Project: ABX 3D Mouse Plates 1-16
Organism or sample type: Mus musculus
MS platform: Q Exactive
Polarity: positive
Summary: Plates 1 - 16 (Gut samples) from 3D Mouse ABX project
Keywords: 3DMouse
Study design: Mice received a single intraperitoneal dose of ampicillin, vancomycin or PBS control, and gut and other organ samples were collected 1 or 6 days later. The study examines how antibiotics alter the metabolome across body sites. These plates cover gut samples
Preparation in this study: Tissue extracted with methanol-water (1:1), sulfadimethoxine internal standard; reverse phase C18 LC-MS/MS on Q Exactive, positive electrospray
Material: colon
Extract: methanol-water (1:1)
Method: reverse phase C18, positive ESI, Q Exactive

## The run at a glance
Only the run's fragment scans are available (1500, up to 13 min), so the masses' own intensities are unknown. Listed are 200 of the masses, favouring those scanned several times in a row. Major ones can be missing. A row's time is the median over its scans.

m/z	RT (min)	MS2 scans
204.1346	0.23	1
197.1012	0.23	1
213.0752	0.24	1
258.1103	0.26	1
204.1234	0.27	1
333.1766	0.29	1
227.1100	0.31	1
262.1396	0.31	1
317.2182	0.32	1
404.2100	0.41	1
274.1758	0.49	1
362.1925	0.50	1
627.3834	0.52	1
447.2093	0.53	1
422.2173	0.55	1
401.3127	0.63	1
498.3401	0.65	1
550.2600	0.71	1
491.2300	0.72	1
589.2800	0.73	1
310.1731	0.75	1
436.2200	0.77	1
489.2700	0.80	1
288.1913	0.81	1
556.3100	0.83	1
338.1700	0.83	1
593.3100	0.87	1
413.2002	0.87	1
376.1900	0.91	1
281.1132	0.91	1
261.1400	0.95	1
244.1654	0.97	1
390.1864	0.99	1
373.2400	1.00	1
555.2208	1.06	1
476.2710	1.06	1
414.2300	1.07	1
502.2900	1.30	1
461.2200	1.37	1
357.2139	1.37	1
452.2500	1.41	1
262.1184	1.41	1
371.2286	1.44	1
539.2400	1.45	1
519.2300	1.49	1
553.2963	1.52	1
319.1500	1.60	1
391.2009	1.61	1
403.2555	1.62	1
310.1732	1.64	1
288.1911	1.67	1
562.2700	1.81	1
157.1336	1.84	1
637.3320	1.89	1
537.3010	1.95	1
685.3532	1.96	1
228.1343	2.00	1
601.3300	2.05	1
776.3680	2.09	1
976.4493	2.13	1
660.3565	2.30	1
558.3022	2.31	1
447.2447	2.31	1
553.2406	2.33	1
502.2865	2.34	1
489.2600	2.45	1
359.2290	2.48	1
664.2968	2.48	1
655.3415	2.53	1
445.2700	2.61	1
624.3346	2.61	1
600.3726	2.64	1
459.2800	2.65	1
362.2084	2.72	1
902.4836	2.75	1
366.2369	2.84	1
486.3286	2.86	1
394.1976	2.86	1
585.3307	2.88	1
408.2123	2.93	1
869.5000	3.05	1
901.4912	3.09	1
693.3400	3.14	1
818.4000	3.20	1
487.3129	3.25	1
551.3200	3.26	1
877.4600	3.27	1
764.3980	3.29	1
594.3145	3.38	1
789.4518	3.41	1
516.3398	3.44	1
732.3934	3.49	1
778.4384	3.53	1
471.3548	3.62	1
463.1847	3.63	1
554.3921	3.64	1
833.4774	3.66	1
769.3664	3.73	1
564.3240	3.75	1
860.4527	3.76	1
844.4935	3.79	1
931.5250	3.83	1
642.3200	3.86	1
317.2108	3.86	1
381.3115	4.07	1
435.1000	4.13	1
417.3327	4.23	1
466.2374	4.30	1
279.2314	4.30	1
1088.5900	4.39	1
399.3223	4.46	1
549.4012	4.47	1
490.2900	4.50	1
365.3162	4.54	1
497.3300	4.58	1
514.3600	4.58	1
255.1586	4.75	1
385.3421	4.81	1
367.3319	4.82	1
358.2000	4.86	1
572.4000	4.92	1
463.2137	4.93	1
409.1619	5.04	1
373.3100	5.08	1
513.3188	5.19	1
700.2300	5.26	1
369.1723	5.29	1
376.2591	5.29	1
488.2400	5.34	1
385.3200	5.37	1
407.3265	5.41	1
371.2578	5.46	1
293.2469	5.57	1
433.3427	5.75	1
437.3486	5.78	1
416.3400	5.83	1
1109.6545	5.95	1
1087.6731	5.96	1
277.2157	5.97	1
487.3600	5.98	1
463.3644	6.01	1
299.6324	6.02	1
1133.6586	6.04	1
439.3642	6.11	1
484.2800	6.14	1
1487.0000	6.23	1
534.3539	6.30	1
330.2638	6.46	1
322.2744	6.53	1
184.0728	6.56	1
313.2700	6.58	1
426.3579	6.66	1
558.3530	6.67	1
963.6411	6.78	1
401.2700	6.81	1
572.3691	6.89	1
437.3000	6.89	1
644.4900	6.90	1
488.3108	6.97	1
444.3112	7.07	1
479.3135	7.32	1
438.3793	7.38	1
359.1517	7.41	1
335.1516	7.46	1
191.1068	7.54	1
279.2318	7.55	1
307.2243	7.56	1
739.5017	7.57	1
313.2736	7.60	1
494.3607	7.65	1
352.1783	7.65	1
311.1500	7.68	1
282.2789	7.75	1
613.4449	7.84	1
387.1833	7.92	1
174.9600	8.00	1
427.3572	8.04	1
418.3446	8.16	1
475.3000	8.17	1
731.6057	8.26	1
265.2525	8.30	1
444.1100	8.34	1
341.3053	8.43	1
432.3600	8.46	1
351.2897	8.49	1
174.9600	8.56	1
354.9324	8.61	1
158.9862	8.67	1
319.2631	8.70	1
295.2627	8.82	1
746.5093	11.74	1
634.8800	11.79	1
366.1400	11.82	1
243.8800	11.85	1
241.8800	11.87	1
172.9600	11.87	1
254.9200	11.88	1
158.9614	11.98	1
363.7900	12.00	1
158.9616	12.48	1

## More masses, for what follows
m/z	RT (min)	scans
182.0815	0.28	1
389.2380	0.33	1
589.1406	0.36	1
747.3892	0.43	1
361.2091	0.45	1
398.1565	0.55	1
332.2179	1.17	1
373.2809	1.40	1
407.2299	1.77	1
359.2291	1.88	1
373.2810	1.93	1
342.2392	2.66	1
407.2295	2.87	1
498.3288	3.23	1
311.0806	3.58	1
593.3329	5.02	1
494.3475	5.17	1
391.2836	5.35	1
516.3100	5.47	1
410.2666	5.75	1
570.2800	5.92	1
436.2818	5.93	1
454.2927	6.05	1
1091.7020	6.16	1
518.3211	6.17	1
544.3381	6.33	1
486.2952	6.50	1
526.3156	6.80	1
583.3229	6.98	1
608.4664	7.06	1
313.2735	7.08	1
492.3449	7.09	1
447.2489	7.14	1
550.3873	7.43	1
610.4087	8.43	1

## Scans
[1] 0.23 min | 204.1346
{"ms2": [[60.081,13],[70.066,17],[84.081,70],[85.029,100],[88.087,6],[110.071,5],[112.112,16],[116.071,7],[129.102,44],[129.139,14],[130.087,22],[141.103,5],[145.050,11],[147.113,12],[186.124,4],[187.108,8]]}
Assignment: Tentatively GK dipeptide, NCCCCC(NC(=O)CN)C(=O)O or a related isomer (C8H17N3O3, [M+H]+). Estimated probability 0.56.
Peak formulas, by exact mass:
  60.081 C3H10N+
  70.066 C4H8N+
  84.081 C5H10N+
  85.029 C4H5O2+
  88.087 C3H10N3+
  110.071 C5H8N3+
  112.112 C7H14N+ loss of CH4N2O3
  116.071 C5H10NO2+ loss of C3H8N2O
  129.139 C7H17N2+ loss of CHNO3
  130.087 C6H12NO2+ loss of C2H6N2O
  141.103 C7H13N2O+ loss of CH5NO2
  147.113 C6H15N2O2+ loss of C2H3NO
  186.124 C8H16N3O2+ loss of H2O
  187.108 C8H15N2O3+ loss of NH3

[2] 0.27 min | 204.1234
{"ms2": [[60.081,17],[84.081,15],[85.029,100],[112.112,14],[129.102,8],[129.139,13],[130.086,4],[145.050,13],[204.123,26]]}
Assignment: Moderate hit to Acetylcarnitine, C(C)(=O)OC(CC(=O)[O-])C[N+](C)(C)C; C9H17NO4 as [M+H]+. The formula is firmer than the structure.
Peak formulas, by exact mass:
  60.081 C3H10N+
  84.081 C5H10N+
  85.029 C4H5O2+
  145.050 C6H9O4+ loss of C3H9N
  204.123 precursor

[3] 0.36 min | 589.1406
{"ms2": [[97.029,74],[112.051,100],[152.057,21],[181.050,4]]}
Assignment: Tentatively Nc1ccn(C2OC(COP(=O)(O)OC3C(CO)OC(n4cnc5c(=O)[nH]c(N)nc54)C3O)C(O)C2O)c(=O)n1 or a related isomer (C19H25N8O12P, [M+H]+). Estimated probability 0.52.
Peak formulas, by exact mass:
  97.029 C5H5O2+
  112.051 C4H6N3O+
  152.057 C5H6N5O+
Chance of each structure for C19H25N8O12P [M+H]+:
  Nc1ccn(C2OC(COP(=O)(O)OC3C(CO)OC(n4cnc5c(=O)[nH]c(N)nc54)C3O)C(O)C2O)c(=O)n1 (0.16)
  Nc1ccn(C2OC(CO)C(OP(=O)(O)OCC3OC(n4cnc5c(=O)[nH]c(N)nc54)C(O)C3O)C2O)c(=O)n1 (0.06)
  N=c1ccn(C2OC(CO)C(O)C2OP(=O)(O)OCC2OC(n3cnc4c(O)nc(=N)[nH]c43)C(O)C2O)c(O)n1 (0.03)
  other (0.75)

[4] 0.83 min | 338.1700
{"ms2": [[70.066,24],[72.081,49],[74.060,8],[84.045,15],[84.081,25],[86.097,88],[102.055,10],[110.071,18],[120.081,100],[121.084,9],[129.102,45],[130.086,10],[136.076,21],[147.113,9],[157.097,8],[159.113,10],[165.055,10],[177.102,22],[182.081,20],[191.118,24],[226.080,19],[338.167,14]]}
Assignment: Tentatively Thr-Ala-Phe, CC(NC(=O)C(N)C(C)O)C(=O)NC(Cc1ccccc1)C(=O)O or a related isomer (C16H23N3O5, [M+H]+). Estimated probability 0.51.
Peak formulas, by exact mass:
  70.066 C4H8N+
  72.081 C4H10N+
  74.060 C3H8NO+
  84.045 C4H6NO+
  84.081 C5H10N+
  86.097 C5H12N+
  102.055 C4H8NO2+
  110.071 C5H8N3+
  120.081 C8H10N+
  130.086 C6H12NO2+
  136.076 C8H10NO+
  147.113 C6H15N2O2+
  157.097 C7H13N2O2+
  159.113 C7H15N2O2+
  165.055 C9H9O3+
  177.102 C10H13N2O+
  182.081 C9H12NO3+
  191.118 C11H15N2O+

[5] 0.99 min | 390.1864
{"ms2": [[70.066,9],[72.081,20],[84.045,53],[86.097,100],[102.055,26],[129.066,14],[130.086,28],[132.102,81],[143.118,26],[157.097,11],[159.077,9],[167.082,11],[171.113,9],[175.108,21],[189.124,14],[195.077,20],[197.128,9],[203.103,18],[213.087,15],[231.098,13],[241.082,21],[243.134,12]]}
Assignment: Tentatively Glu-Glu-Ile, CCC(C)C(NC(=O)C(CCC(=O)O)NC(=O)C(N)CCC(=O)O)C(=O)O or a related isomer (C16H27N3O8, [M+H]+). Estimated probability 0.51.
Peak formulas, by exact mass:
  70.066 C4H8N+
  72.081 C4H10N+
  84.045 C4H6NO+
  86.097 C5H12N+
  102.055 C4H8NO2+
  129.066 C5H9N2O2+
  130.086 C6H12NO2+
  132.102 C6H14NO2+
  143.118 C7H15N2O+
  157.097 C7H13N2O2+
  159.077 C6H11N2O3+
  167.082 C8H11N2O2+
  171.113 C8H15N2O2+
  175.108 C7H15N2O3+
  189.124 C8H17N2O3+
  195.077 C9H11N2O3+
  197.128 C10H17N2O2+
  203.103 C8H15N2O4+
  213.087 C9H13N2O4+
  231.098 C9H15N2O5+
  241.082 C10H13N2O5+
  243.134 C11H19N2O4+
Chance of each structure for C16H27N3O8 [M+H]+:
  Glu-Glu-Ile, CCC(C)C(NC(=O)C(CCC(=O)O)NC(=O)C(N)CCC(=O)O)C(=O)O (0.12)
  Glu-Glu-Leu, CC(C)CC(NC(=O)C(CCC(=O)O)NC(=O)C(N)CCC(=O)O)C(=O)O (0.08)
  other (0.80)

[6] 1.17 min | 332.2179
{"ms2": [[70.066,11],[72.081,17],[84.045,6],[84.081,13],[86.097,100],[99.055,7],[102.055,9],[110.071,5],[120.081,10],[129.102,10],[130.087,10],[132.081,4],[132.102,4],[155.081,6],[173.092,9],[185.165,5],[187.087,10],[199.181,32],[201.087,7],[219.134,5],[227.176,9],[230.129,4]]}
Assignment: Tentatively Leu-Ser-Ile, CCC(C)C(NC(=O)C(CO)NC(=O)C(N)CC(C)C)C(=O)O or a related isomer (C15H29N3O5, [M+H]+). Estimated probability 0.52.
Peak formulas, by exact mass:
  70.066 C4H8N+
  72.081 C4H10N+
  84.045 C4H6NO+
  84.081 C5H10N+
  86.097 C5H12N+
  99.055 C4H7N2O+
  102.055 C4H8NO2+
  110.071 C5H8N3+
  120.081 C8H10N+
  130.087 C6H12NO2+
  132.081 C9H10N+
  132.102 C6H14NO2+
  155.081 C7H11N2O2+
  173.092 C7H13N2O3+
  185.165 C10H21N2O+
  199.181 C11H23N2O+
  201.087 C8H13N2O4+
  219.134 C9H19N2O4+
  227.176 C12H23N2O2+
  230.129 C13H16N3O+

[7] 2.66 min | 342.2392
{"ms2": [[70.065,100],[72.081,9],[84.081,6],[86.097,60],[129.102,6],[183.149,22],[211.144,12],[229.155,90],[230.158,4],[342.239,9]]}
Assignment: C17H31N3O4, seen as [M+H]+. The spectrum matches diprotin A, CCC(C)C(N)C(=O)N1CCCC1C(=O)NC(C(=O)O)C(C)CC (MSI level 2). A positional isomer or stereoisomer could give the same spectrum.
Peak formulas, by exact mass:
  70.065 C4H8N+
  72.081 C4H10N+
  84.081 C5H10N+
  86.097 C5H12N+
  183.149 C10H19N2O+
  211.144 C11H19N2O2+
  229.155 C11H21N2O3+
  342.239 precursor

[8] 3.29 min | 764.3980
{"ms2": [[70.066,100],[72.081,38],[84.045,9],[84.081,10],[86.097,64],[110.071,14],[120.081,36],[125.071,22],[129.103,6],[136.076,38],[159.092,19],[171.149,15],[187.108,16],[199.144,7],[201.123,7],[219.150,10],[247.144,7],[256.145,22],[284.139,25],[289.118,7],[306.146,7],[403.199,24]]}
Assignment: Likely CC(C)C(N)C(=O)NC(C(=O)NC(Cc1ccc(O)cc1)C(=O)N1CCCC1C(=O)NC(Cc1c[nH]c2ccccc12)C(=O)NC(C(=O)O)C(C)O)C(C)C or a close isomer (C39H53N7O9, [M+H]+). Estimated probability 0.75.
Peak formulas, by exact mass:
  70.066 C4H8N+
  72.081 C4H10N+
  84.045 C4H6NO+
  84.081 C5H10N+
  86.097 C5H12N+
  110.071 C5H8N3+
  120.081 C8H10N+
  125.071 C6H9N2O+
  136.076 C8H10NO+
  159.092 C10H11N2+
  171.149 C9H19N2O+
  187.108 C8H15N2O3+
  199.144 C10H19N2O2+
  201.123 C9H17N2O3+
  219.150 C13H19N2O+
  247.144 C14H19N2O2+
  256.145 C15H18N3O+
  284.139 C16H18N3O2+
  289.118 C15H17N2O4+
  403.199 C20H27N4O5+

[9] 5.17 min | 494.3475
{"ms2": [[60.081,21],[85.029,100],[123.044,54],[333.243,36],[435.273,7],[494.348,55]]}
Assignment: Lipid: CAR 21:4;O2 (C28H47NO6, [M+H]+).
Peak formulas, by exact mass:
  60.081 C3H10N+
  85.029 C4H5O2+
  123.044 C7H7O2+
  333.243 C21H33O3+
  435.273 C25H39O6+ loss of C3H9N
  494.348 precursor

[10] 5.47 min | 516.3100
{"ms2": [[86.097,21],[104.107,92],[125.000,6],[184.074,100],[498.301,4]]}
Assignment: Lipid: LPC 18:4 (C26H46NO7P, [M+H]+).
Peak formulas, by exact mass:
  86.097 C5H12N+
  104.107 C5H14NO+
  125.000 C2H6O4P+
  184.074 C5H15NO4P+

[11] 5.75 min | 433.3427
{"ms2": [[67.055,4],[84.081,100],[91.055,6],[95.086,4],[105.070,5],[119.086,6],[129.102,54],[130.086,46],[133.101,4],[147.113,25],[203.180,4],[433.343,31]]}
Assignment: FA 20:4 amide of lysine, C26H44N2O3, [M+H]+ (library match).
Peak formulas, by exact mass:
  67.055 C5H7+
  84.081 C5H10N+
  91.055 C7H7+
  95.086 C7H11+
  105.070 C8H9+
  119.086 C9H11+
  130.086 C6H12NO2+
  133.101 C10H13+
  147.113 C6H15N2O2+
  203.180 C15H23+
  433.343 precursor

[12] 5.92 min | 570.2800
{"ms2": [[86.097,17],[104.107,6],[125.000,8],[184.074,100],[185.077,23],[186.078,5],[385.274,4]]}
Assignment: A weak lead: LPS 22:6, C28H44NO9P, [M+H]+. This scan alone may not settle the call. Estimated probability 0.51.
Peak formulas, by exact mass:
  86.097 C5H12N+
  104.107 C5H14NO+
  125.000 C2H6O4P+
  184.074 C5H15NO4P+
  385.274 C25H37O3+

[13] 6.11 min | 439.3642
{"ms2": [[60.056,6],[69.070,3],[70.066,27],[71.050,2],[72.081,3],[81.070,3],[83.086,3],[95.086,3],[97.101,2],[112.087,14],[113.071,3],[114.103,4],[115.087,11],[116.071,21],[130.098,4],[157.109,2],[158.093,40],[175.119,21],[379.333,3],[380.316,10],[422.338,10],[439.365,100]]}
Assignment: A weak lead: FA 18:1 amide of arginine, C24H46N4O3, [M+H]+. Estimated probability 0.53.
Peak formulas, by exact mass:
  69.070 C5H9+
  70.066 C4H8N+
  71.050 C4H7O+
  72.081 C4H10N+
  81.070 C6H9+
  83.086 C6H11+
  95.086 C7H11+
  97.101 C7H13+
  112.087 C5H10N3+
  113.071 C5H9N2O+
  114.103 C5H12N3+
  115.087 C5H11N2O+
  116.071 C5H10NO2+
  130.098 C5H12N3O+
  157.109 C6H13N4O+
  158.093 C6H12N3O2+
  175.119 C6H15N4O2+
  379.333 C23H43N2O2+ loss of CH4N2O
  380.316 C23H42NO3+ loss of CH5N3
  422.338 C24H44N3O3+ loss of NH3
  439.365 precursor

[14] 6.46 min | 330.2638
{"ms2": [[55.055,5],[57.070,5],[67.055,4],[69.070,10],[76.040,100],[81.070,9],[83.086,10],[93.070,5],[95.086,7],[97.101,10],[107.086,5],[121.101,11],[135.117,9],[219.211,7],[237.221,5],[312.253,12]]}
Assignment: Level 2: 3-hydroxyhexadecanoyl glycine | C18H35NO4 | [M+H]+ | CCCCCCCCCCCCCC(O)CC(=O)NCC(=O)O The spectrum does not place double bonds or branches.
Peak formulas, by exact mass:
  55.055 C4H7+
  57.070 C4H9+
  67.055 C5H7+
  69.070 C5H9+
  76.040 C2H6NO2+
  81.070 C6H9+
  83.086 C6H11+
  93.070 C7H9+
  95.086 C7H11+
  97.101 C7H13+
  107.086 C8H11+
  121.101 C9H13+
  135.117 C10H15+
  219.211 C16H27+
  237.221 C16H29O+ loss of C2H7NO3
  312.253 C18H34NO3+ loss of H2O

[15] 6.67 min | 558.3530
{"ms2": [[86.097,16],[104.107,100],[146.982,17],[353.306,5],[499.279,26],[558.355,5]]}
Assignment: A weak lead: LPC 19:1, C27H54NO7P, [M+Na]+. Estimated probability 0.51.
Peak formulas, by exact mass:
  86.097 C5H12N+
  104.107 C5H14NO+
  146.982 C2H5NaO4P+
  353.306 C22H41O3+
  499.279 C24H45NaO7P+ loss of C3H9N
  558.355 precursor

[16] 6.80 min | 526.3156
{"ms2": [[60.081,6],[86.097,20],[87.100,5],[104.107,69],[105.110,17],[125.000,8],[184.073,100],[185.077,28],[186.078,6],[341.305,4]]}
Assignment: A weak lead: PC 16:0;O, C24H48NO9P, [M+H]+. Estimated probability 0.82.
Peak formulas, by exact mass:
  60.081 C3H10N+
  86.097 C5H12N+
  104.107 C5H14NO+
  125.000 C2H6O4P+
  184.073 C5H15NO4P+
  341.305 C21H41O3+

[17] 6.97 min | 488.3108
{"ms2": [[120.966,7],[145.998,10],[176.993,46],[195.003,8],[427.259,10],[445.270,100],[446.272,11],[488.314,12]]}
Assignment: Probably LPE O-18:1, C23H48NO6P, as [M+Na]+. Estimated probability 0.72.
Peak formulas, by exact mass:
  145.998 C2H6NNaO3P+
  176.993 C3H7NaO5P+
  195.003 C3H9NaO6P+
  427.259 C21H41NaO5P+ loss of C2H7NO
  445.270 C21H43NaO6P+ loss of C2H5N
  488.314 precursor

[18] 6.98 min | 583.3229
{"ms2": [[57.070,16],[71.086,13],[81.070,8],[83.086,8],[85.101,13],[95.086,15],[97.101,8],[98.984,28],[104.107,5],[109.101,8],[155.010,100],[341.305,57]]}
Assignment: Probably LPI 18:0, C27H53O12P, as [M+H-H2O]+. Estimated probability 0.81.
Peak formulas, by exact mass:
  57.070 C4H9+
  71.086 C5H11+
  81.070 C6H9+
  83.086 C6H11+
  85.101 C6H13+
  95.086 C7H11+
  97.101 C7H13+
  98.984 H4O4P+
  109.101 C8H13+
  155.010 C3H8O5P+
  341.305 C21H41O3+

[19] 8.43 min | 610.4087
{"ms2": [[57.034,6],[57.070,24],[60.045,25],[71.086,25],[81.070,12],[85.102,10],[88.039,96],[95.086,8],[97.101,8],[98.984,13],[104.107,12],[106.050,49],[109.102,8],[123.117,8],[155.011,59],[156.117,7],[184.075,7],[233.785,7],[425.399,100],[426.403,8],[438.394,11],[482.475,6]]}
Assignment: Lipid LPS 24:0 (C30H60NO9P, [M+H]+); chains and positions are not fixed. Estimated probability 0.92.
Peak formulas, by exact mass:
  57.034 C3H5O+
  57.070 C4H9+
  60.045 C2H6NO+
  71.086 C5H11+
  81.070 C6H9+
  85.102 C6H13+
  88.039 C3H6NO2+
  95.086 C7H11+
  97.101 C7H13+
  98.984 H4O4P+
  104.107 C5H14NO+
  106.050 C3H8NO3+
  109.102 C8H13+
  123.117 C9H15+
  155.011 C3H8O5P+
  184.075 C12H10NO+
  425.399 C27H53O3+
  438.394 C27H52NO3+

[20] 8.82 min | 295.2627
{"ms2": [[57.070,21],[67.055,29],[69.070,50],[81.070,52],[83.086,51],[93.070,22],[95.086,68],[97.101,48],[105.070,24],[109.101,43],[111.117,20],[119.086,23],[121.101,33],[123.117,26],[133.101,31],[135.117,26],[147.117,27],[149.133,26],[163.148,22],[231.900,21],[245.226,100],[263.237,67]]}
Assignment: A weak lead: FA 18:1;O methyl ester, C19H36O3, [M+H-H2O]+. Estimated probability 0.66.
Peak formulas, by exact mass:
  57.070 C4H9+
  67.055 C5H7+
  69.070 C5H9+
  81.070 C6H9+
  83.086 C6H11+
  93.070 C7H9+
  95.086 C7H11+
  97.101 C7H13+
  105.070 C8H9+
  109.101 C8H13+
  111.117 C8H15+
  119.086 C9H11+
  121.101 C9H13+
  123.117 C9H15+
  133.101 C10H13+
  135.117 C10H15+
  147.117 C11H15+
  149.133 C11H17+
  163.148 C12H19+
  245.226 C18H29+
  263.237 C18H31O+ loss of CH4O

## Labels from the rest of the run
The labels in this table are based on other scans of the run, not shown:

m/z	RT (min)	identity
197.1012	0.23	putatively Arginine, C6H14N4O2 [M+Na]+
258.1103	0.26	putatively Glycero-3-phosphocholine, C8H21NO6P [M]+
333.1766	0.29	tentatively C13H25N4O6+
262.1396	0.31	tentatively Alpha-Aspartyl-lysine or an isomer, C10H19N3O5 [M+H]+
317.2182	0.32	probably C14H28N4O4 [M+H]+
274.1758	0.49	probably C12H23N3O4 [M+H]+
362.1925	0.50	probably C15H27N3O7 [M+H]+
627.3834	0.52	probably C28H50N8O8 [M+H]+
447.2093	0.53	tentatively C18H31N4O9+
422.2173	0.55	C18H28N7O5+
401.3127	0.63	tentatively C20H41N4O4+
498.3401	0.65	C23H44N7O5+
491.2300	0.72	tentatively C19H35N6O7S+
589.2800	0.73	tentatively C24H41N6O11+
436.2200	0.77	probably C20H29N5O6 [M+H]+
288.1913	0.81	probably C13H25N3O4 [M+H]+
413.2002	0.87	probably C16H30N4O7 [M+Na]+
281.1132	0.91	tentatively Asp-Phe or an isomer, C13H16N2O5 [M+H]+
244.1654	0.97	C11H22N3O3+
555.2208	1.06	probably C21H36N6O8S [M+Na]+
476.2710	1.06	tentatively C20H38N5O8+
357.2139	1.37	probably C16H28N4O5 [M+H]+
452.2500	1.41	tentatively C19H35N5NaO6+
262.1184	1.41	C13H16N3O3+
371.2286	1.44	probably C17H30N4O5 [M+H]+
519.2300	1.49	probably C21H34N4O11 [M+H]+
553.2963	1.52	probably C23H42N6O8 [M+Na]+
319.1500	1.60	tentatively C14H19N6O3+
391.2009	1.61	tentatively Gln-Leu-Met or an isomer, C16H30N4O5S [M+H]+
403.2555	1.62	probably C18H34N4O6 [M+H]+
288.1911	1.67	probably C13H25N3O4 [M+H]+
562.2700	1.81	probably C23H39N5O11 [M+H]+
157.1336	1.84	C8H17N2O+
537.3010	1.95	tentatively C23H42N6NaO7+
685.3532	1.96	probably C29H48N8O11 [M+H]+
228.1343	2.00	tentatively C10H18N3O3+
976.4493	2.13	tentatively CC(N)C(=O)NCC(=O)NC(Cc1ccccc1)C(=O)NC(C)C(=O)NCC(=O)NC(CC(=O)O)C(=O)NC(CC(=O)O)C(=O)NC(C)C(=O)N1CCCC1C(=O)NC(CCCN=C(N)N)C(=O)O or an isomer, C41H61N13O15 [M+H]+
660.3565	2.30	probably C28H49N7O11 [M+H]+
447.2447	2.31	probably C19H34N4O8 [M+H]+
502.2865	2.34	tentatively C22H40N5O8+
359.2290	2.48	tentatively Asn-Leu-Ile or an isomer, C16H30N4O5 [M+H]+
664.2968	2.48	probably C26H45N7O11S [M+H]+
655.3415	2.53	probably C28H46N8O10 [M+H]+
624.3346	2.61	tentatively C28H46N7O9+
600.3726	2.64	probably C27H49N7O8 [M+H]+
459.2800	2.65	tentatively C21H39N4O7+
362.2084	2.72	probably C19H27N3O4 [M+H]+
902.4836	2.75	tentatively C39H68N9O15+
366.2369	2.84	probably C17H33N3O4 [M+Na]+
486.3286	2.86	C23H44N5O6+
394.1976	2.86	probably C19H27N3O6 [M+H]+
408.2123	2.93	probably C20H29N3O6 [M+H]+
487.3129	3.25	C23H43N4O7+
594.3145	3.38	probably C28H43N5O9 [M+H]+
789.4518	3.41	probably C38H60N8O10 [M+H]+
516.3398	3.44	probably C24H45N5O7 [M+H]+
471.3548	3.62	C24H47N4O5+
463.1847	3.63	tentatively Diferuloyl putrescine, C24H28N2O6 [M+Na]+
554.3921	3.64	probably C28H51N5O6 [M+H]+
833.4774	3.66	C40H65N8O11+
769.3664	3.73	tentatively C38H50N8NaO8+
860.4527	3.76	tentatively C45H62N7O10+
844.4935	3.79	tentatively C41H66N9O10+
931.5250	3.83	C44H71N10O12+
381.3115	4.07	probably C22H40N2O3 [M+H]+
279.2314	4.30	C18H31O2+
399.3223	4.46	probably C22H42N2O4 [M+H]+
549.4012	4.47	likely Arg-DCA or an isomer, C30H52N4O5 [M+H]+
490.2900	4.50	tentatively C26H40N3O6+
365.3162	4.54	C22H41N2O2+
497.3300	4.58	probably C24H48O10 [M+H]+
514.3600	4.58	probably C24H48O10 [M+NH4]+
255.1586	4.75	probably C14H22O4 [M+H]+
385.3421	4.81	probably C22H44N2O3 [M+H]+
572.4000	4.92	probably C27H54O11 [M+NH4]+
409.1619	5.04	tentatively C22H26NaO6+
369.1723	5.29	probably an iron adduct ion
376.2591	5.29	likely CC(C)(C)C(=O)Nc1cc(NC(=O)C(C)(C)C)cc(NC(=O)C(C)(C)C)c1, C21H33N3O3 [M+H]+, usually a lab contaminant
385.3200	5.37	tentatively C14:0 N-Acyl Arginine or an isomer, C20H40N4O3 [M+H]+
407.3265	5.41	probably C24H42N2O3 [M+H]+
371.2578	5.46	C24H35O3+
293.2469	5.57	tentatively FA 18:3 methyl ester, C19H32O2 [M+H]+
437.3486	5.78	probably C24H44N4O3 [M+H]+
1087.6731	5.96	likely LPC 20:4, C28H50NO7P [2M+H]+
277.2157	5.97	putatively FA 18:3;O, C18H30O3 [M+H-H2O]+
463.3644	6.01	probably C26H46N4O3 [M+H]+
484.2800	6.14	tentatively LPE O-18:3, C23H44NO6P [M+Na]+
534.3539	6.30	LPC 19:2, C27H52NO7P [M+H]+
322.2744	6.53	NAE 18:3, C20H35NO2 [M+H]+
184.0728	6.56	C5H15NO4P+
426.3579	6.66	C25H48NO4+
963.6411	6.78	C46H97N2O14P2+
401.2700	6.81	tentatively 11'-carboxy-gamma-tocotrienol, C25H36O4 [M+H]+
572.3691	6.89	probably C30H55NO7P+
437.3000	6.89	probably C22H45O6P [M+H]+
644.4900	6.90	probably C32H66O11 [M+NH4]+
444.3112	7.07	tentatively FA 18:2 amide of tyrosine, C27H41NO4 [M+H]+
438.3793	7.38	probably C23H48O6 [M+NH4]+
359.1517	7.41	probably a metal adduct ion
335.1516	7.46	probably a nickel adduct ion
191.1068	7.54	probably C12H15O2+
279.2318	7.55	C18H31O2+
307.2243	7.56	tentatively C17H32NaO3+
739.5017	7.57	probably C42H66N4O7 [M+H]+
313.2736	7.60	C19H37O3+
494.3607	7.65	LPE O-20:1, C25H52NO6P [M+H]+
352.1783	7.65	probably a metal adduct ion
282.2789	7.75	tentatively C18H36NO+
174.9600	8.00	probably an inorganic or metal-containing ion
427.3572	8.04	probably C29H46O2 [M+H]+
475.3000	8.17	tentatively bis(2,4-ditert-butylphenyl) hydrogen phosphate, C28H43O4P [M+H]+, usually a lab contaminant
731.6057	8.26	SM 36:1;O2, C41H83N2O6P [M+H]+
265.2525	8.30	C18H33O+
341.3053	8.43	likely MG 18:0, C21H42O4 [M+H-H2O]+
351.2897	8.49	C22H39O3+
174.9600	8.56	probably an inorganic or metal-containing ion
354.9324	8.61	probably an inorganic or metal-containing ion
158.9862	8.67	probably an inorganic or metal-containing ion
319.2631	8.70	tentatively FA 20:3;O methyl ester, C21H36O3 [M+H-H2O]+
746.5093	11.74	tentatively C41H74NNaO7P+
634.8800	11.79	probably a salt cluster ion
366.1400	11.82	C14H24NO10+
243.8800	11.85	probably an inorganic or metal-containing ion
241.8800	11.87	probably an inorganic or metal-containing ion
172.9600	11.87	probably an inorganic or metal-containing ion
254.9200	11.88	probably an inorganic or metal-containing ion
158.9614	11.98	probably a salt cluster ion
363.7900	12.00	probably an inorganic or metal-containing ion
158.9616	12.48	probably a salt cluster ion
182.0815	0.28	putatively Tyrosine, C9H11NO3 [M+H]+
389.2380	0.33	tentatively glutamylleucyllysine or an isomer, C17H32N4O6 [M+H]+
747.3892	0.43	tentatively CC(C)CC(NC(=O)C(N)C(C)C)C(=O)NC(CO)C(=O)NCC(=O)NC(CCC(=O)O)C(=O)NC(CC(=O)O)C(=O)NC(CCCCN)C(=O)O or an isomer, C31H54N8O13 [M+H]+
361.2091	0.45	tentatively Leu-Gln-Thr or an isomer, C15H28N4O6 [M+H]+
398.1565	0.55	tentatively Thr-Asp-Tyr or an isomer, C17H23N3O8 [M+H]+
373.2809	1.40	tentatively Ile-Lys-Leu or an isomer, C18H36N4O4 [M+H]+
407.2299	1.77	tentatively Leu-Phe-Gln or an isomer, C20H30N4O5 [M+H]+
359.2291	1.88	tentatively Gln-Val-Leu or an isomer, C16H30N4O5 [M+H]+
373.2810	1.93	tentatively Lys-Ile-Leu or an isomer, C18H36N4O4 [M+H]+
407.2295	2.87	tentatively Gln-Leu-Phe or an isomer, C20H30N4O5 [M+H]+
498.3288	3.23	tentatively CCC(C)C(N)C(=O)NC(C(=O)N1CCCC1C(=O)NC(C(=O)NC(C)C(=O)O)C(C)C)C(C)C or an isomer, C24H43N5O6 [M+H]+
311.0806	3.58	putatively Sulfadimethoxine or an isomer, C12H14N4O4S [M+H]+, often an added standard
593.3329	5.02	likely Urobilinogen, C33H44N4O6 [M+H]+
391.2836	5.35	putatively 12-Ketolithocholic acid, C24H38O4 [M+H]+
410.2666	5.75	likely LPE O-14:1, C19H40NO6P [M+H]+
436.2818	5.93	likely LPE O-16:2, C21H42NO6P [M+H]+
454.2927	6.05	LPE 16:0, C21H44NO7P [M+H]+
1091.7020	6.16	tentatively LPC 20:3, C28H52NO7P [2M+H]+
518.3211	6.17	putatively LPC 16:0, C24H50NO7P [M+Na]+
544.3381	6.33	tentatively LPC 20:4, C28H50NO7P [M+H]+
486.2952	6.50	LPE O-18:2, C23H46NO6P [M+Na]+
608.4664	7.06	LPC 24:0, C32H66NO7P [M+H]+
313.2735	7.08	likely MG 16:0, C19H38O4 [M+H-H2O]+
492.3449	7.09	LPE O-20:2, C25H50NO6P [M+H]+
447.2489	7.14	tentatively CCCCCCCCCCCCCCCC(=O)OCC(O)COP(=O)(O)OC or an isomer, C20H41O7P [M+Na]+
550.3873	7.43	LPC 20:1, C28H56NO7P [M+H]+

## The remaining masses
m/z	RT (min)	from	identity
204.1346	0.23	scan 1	tentatively GK dipeptide or an isomer, C8H17N3O3 [M+H]+
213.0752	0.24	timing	probably [M+K]+ of the molecule that gives 197.1012 (putatively Arginine)
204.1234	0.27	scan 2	tentatively Acetylcarnitine or an isomer, C9H17NO4 [M+H]+
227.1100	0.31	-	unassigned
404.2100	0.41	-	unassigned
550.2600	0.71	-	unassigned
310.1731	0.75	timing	probably [M+Na]+ of the molecule that gives 288.1913 (C13H25N3O4)
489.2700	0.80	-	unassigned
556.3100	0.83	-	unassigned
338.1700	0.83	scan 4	tentatively Thr-Ala-Phe or an isomer, C16H23N3O5 [M+H]+
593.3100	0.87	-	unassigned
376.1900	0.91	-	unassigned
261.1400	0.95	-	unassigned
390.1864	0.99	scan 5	tentatively Glu-Glu-Ile or an isomer, C16H27N3O8 [M+H]+
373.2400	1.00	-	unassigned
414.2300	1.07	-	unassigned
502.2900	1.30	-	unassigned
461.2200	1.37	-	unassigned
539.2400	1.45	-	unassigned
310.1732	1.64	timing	probably [M+Na]+ of the molecule that gives 288.1911 (C13H25N3O4)
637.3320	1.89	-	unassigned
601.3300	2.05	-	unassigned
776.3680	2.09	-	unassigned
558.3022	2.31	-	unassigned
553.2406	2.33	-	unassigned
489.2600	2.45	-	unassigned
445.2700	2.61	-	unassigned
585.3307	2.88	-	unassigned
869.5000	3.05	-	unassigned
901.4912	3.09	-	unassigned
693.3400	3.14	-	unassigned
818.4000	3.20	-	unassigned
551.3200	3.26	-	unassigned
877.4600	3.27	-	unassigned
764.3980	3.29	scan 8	likely CC(C)C(N)C(=O)NC(C(=O)NC(Cc1ccc(O)cc1)C(=O)N1CCCC1C(=O)NC(Cc1c[nH]c2ccccc12)C(=O)NC(C(=O)O)C(C)O)C(C)C or an isomer, C39H53N7O9 [M+H]+
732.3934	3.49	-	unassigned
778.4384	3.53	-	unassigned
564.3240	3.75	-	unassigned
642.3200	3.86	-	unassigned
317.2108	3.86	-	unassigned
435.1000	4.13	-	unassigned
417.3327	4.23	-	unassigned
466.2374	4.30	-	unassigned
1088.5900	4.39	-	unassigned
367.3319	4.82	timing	probably [M+H-H2O]+ of the molecule that gives 385.3421 (C22H44N2O3)
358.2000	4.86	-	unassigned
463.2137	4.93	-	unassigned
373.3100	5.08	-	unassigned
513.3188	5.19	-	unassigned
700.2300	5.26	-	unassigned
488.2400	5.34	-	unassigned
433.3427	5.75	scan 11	putatively FA 20:4 amide of lysine, C26H44N2O3 [M+H]+
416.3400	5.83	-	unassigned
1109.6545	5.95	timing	probably [2M+Na]+ of the molecule that gives 1087.6731 (likely LPC 20:4)
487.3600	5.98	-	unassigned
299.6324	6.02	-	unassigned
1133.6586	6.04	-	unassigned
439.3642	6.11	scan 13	tentatively FA 18:1 amide of arginine, C24H46N4O3 [M+H]+
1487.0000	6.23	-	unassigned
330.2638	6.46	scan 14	putatively 3-hydroxyhexadecanoyl glycine or an isomer, C18H35NO4 [M+H]+
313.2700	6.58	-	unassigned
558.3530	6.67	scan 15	tentatively LPC 19:1, C27H54NO7P [M+Na]+
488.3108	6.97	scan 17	likely LPE O-18:1, C23H48NO6P [M+Na]+
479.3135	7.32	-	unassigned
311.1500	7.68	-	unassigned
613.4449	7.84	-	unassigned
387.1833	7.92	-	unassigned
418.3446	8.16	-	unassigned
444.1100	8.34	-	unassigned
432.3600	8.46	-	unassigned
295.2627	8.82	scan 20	tentatively FA 18:1;O methyl ester, C19H36O3 [M+H-H2O]+
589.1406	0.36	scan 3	tentatively Nc1ccn(C2OC(COP(=O)(O)OC3C(CO)OC(n4cnc5c(=O)[nH]c(N)nc54)C3O)C(O)C2O)c(=O)n1 or an isomer, C19H25N8O12P [M+H]+
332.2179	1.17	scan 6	tentatively Leu-Ser-Ile or an isomer, C15H29N3O5 [M+H]+
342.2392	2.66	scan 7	putatively diprotin A or an isomer, C17H31N3O4 [M+H]+
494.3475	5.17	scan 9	CAR 21:4;O2, C28H47NO6 [M+H]+
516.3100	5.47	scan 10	LPC 18:4, C26H46NO7P [M+H]+
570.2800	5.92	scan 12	tentatively LPS 22:6, C28H44NO9P [M+H]+
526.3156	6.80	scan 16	tentatively PC 16:0;O, C24H48NO9P [M+H]+
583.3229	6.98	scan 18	likely LPI 18:0, C27H53O12P [M+H-H2O]+
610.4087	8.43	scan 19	LPS 24:0, C30H60NO9P [M+H]+

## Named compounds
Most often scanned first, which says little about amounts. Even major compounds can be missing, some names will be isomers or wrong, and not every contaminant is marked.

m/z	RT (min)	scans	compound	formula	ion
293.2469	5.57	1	tentatively FA 18:3 methyl ester	C19H32O2	[M+H]+
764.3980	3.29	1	likely CC(C)C(N)C(=O)NC(C(=O)NC(Cc1ccc(O)cc1)C(=O)N1CCCC1C(=O)NC(Cc1c[nH]c2ccccc12)C(=O)NC(C(=O)O)C(C)O)C(C)C or an isomer	C39H53N7O9	[M+H]+
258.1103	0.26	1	putatively Glycero-3-phosphocholine	C8H21NO6P	[M]+
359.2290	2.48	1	tentatively Asn-Leu-Ile or an isomer	C16H30N4O5	[M+H]+
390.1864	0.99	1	tentatively Glu-Glu-Ile or an isomer	C16H27N3O8	[M+H]+
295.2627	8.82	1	tentatively FA 18:1;O methyl ester	C19H36O3	[M+H-H2O]+
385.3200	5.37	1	tentatively C14:0 N-Acyl Arginine or an isomer	C20H40N4O3	[M+H]+
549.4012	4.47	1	likely Arg-DCA or an isomer	C30H52N4O5	[M+H]+
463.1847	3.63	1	tentatively Diferuloyl putrescine	C24H28N2O6	[M+Na]+
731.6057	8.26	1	SM 36:1;O2	C41H83N2O6P	[M+H]+
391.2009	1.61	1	tentatively Gln-Leu-Met or an isomer	C16H30N4O5S	[M+H]+
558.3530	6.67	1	tentatively LPC 19:1	C27H54NO7P	[M+Na]+
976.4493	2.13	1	tentatively CC(N)C(=O)NCC(=O)NC(Cc1ccccc1)C(=O)NC(C)C(=O)NCC(=O)NC(CC(=O)O)C(=O)NC(CC(=O)O)C(=O)NC(C)C(=O)N1CCCC1C(=O)NC(CCCN=C(N)N)C(=O)O or an isomer	C41H61N13O15	[M+H]+
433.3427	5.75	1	putatively FA 20:4 amide of lysine	C26H44N2O3	[M+H]+
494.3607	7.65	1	LPE O-20:1	C25H52NO6P	[M+H]+
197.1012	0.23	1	putatively Arginine	C6H14N4O2	[M+Na]+
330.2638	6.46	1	putatively 3-hydroxyhexadecanoyl glycine or an isomer	C18H35NO4	[M+H]+
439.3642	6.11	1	tentatively FA 18:1 amide of arginine	C24H46N4O3	[M+H]+
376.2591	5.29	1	likely CC(C)(C)C(=O)Nc1cc(NC(=O)C(C)(C)C)cc(NC(=O)C(C)(C)C)c1, usually a lab contaminant	C21H33N3O3	[M+H]+
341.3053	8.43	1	likely MG 18:0	C21H42O4	[M+H-H2O]+
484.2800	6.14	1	tentatively LPE O-18:3	C23H44NO6P	[M+Na]+
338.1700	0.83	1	tentatively Thr-Ala-Phe or an isomer	C16H23N3O5	[M+H]+
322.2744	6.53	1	NAE 18:3	C20H35NO2	[M+H]+
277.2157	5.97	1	putatively FA 18:3;O	C18H30O3	[M+H-H2O]+
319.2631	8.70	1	tentatively FA 20:3;O methyl ester	C21H36O3	[M+H-H2O]+
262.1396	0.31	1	tentatively Alpha-Aspartyl-lysine or an isomer	C10H19N3O5	[M+H]+
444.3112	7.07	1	tentatively FA 18:2 amide of tyrosine	C27H41NO4	[M+H]+
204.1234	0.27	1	tentatively Acetylcarnitine or an isomer	C9H17NO4	[M+H]+
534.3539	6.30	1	LPC 19:2	C27H52NO7P	[M+H]+
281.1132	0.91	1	tentatively Asp-Phe or an isomer	C13H16N2O5	[M+H]+
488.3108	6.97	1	likely LPE O-18:1	C23H48NO6P	[M+Na]+
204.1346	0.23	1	tentatively GK dipeptide or an isomer	C8H17N3O3	[M+H]+
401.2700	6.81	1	tentatively 11'-carboxy-gamma-tocotrienol	C25H36O4	[M+H]+
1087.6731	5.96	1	likely LPC 20:4	C28H50NO7P	[2M+H]+
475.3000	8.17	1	tentatively bis(2,4-ditert-butylphenyl) hydrogen phosphate, usually a lab contaminant	C28H43O4P	[M+H]+
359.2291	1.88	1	tentatively Gln-Val-Leu or an isomer	C16H30N4O5	[M+H]+
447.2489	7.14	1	tentatively CCCCCCCCCCCCCCCC(=O)OCC(O)COP(=O)(O)OC or an isomer	C20H41O7P	[M+Na]+
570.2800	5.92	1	tentatively LPS 22:6	C28H44NO9P	[M+H]+
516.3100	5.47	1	LPC 18:4	C26H46NO7P	[M+H]+
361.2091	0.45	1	tentatively Leu-Gln-Thr or an isomer	C15H28N4O6	[M+H]+
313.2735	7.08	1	likely MG 16:0	C19H38O4	[M+H-H2O]+
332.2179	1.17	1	tentatively Leu-Ser-Ile or an isomer	C15H29N3O5	[M+H]+
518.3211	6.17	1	putatively LPC 16:0	C24H50NO7P	[M+Na]+
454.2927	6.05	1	LPE 16:0	C21H44NO7P	[M+H]+
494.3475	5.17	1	CAR 21:4;O2	C28H47NO6	[M+H]+
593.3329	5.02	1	likely Urobilinogen	C33H44N4O6	[M+H]+
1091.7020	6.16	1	tentatively LPC 20:3	C28H52NO7P	[2M+H]+
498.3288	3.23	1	tentatively CCC(C)C(N)C(=O)NC(C(=O)N1CCCC1C(=O)NC(C(=O)NC(C)C(=O)O)C(C)C)C(C)C or an isomer	C24H43N5O6	[M+H]+
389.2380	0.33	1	tentatively glutamylleucyllysine or an isomer	C17H32N4O6	[M+H]+
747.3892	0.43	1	tentatively CC(C)CC(NC(=O)C(N)C(C)C)C(=O)NC(CO)C(=O)NCC(=O)NC(CCC(=O)O)C(=O)NC(CC(=O)O)C(=O)NC(CCCCN)C(=O)O or an isomer	C31H54N8O13	[M+H]+
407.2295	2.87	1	tentatively Gln-Leu-Phe or an isomer	C20H30N4O5	[M+H]+
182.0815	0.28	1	putatively Tyrosine	C9H11NO3	[M+H]+
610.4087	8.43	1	LPS 24:0	C30H60NO9P	[M+H]+
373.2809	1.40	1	tentatively Ile-Lys-Leu or an isomer	C18H36N4O4	[M+H]+
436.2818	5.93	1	likely LPE O-16:2	C21H42NO6P	[M+H]+
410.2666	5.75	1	likely LPE O-14:1	C19H40NO6P	[M+H]+
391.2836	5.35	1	putatively 12-Ketolithocholic acid	C24H38O4	[M+H]+
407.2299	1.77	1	tentatively Leu-Phe-Gln or an isomer	C20H30N4O5	[M+H]+
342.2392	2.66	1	putatively diprotin A or an isomer	C17H31N3O4	[M+H]+
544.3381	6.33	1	tentatively LPC 20:4	C28H50NO7P	[M+H]+
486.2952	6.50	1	LPE O-18:2	C23H46NO6P	[M+Na]+
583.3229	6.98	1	likely LPI 18:0	C27H53O12P	[M+H-H2O]+
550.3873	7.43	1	LPC 20:1	C28H56NO7P	[M+H]+
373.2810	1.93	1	tentatively Lys-Ile-Leu or an isomer	C18H36N4O4	[M+H]+
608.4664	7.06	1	LPC 24:0	C32H66NO7P	[M+H]+
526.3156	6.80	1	tentatively PC 16:0;O	C24H48NO9P	[M+H]+
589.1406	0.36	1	tentatively Nc1ccn(C2OC(COP(=O)(O)OC3C(CO)OC(n4cnc5c(=O)[nH]c(N)nc54)C3O)C(O)C2O)c(=O)n1 or an isomer	C19H25N8O12P	[M+H]+
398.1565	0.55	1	tentatively Thr-Asp-Tyr or an isomer	C17H23N3O8	[M+H]+
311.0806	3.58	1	putatively Sulfadimethoxine or an isomer, often an added standard	C12H14N4O4S	[M+H]+
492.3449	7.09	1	LPE O-20:2	C25H50NO6P	[M+H]+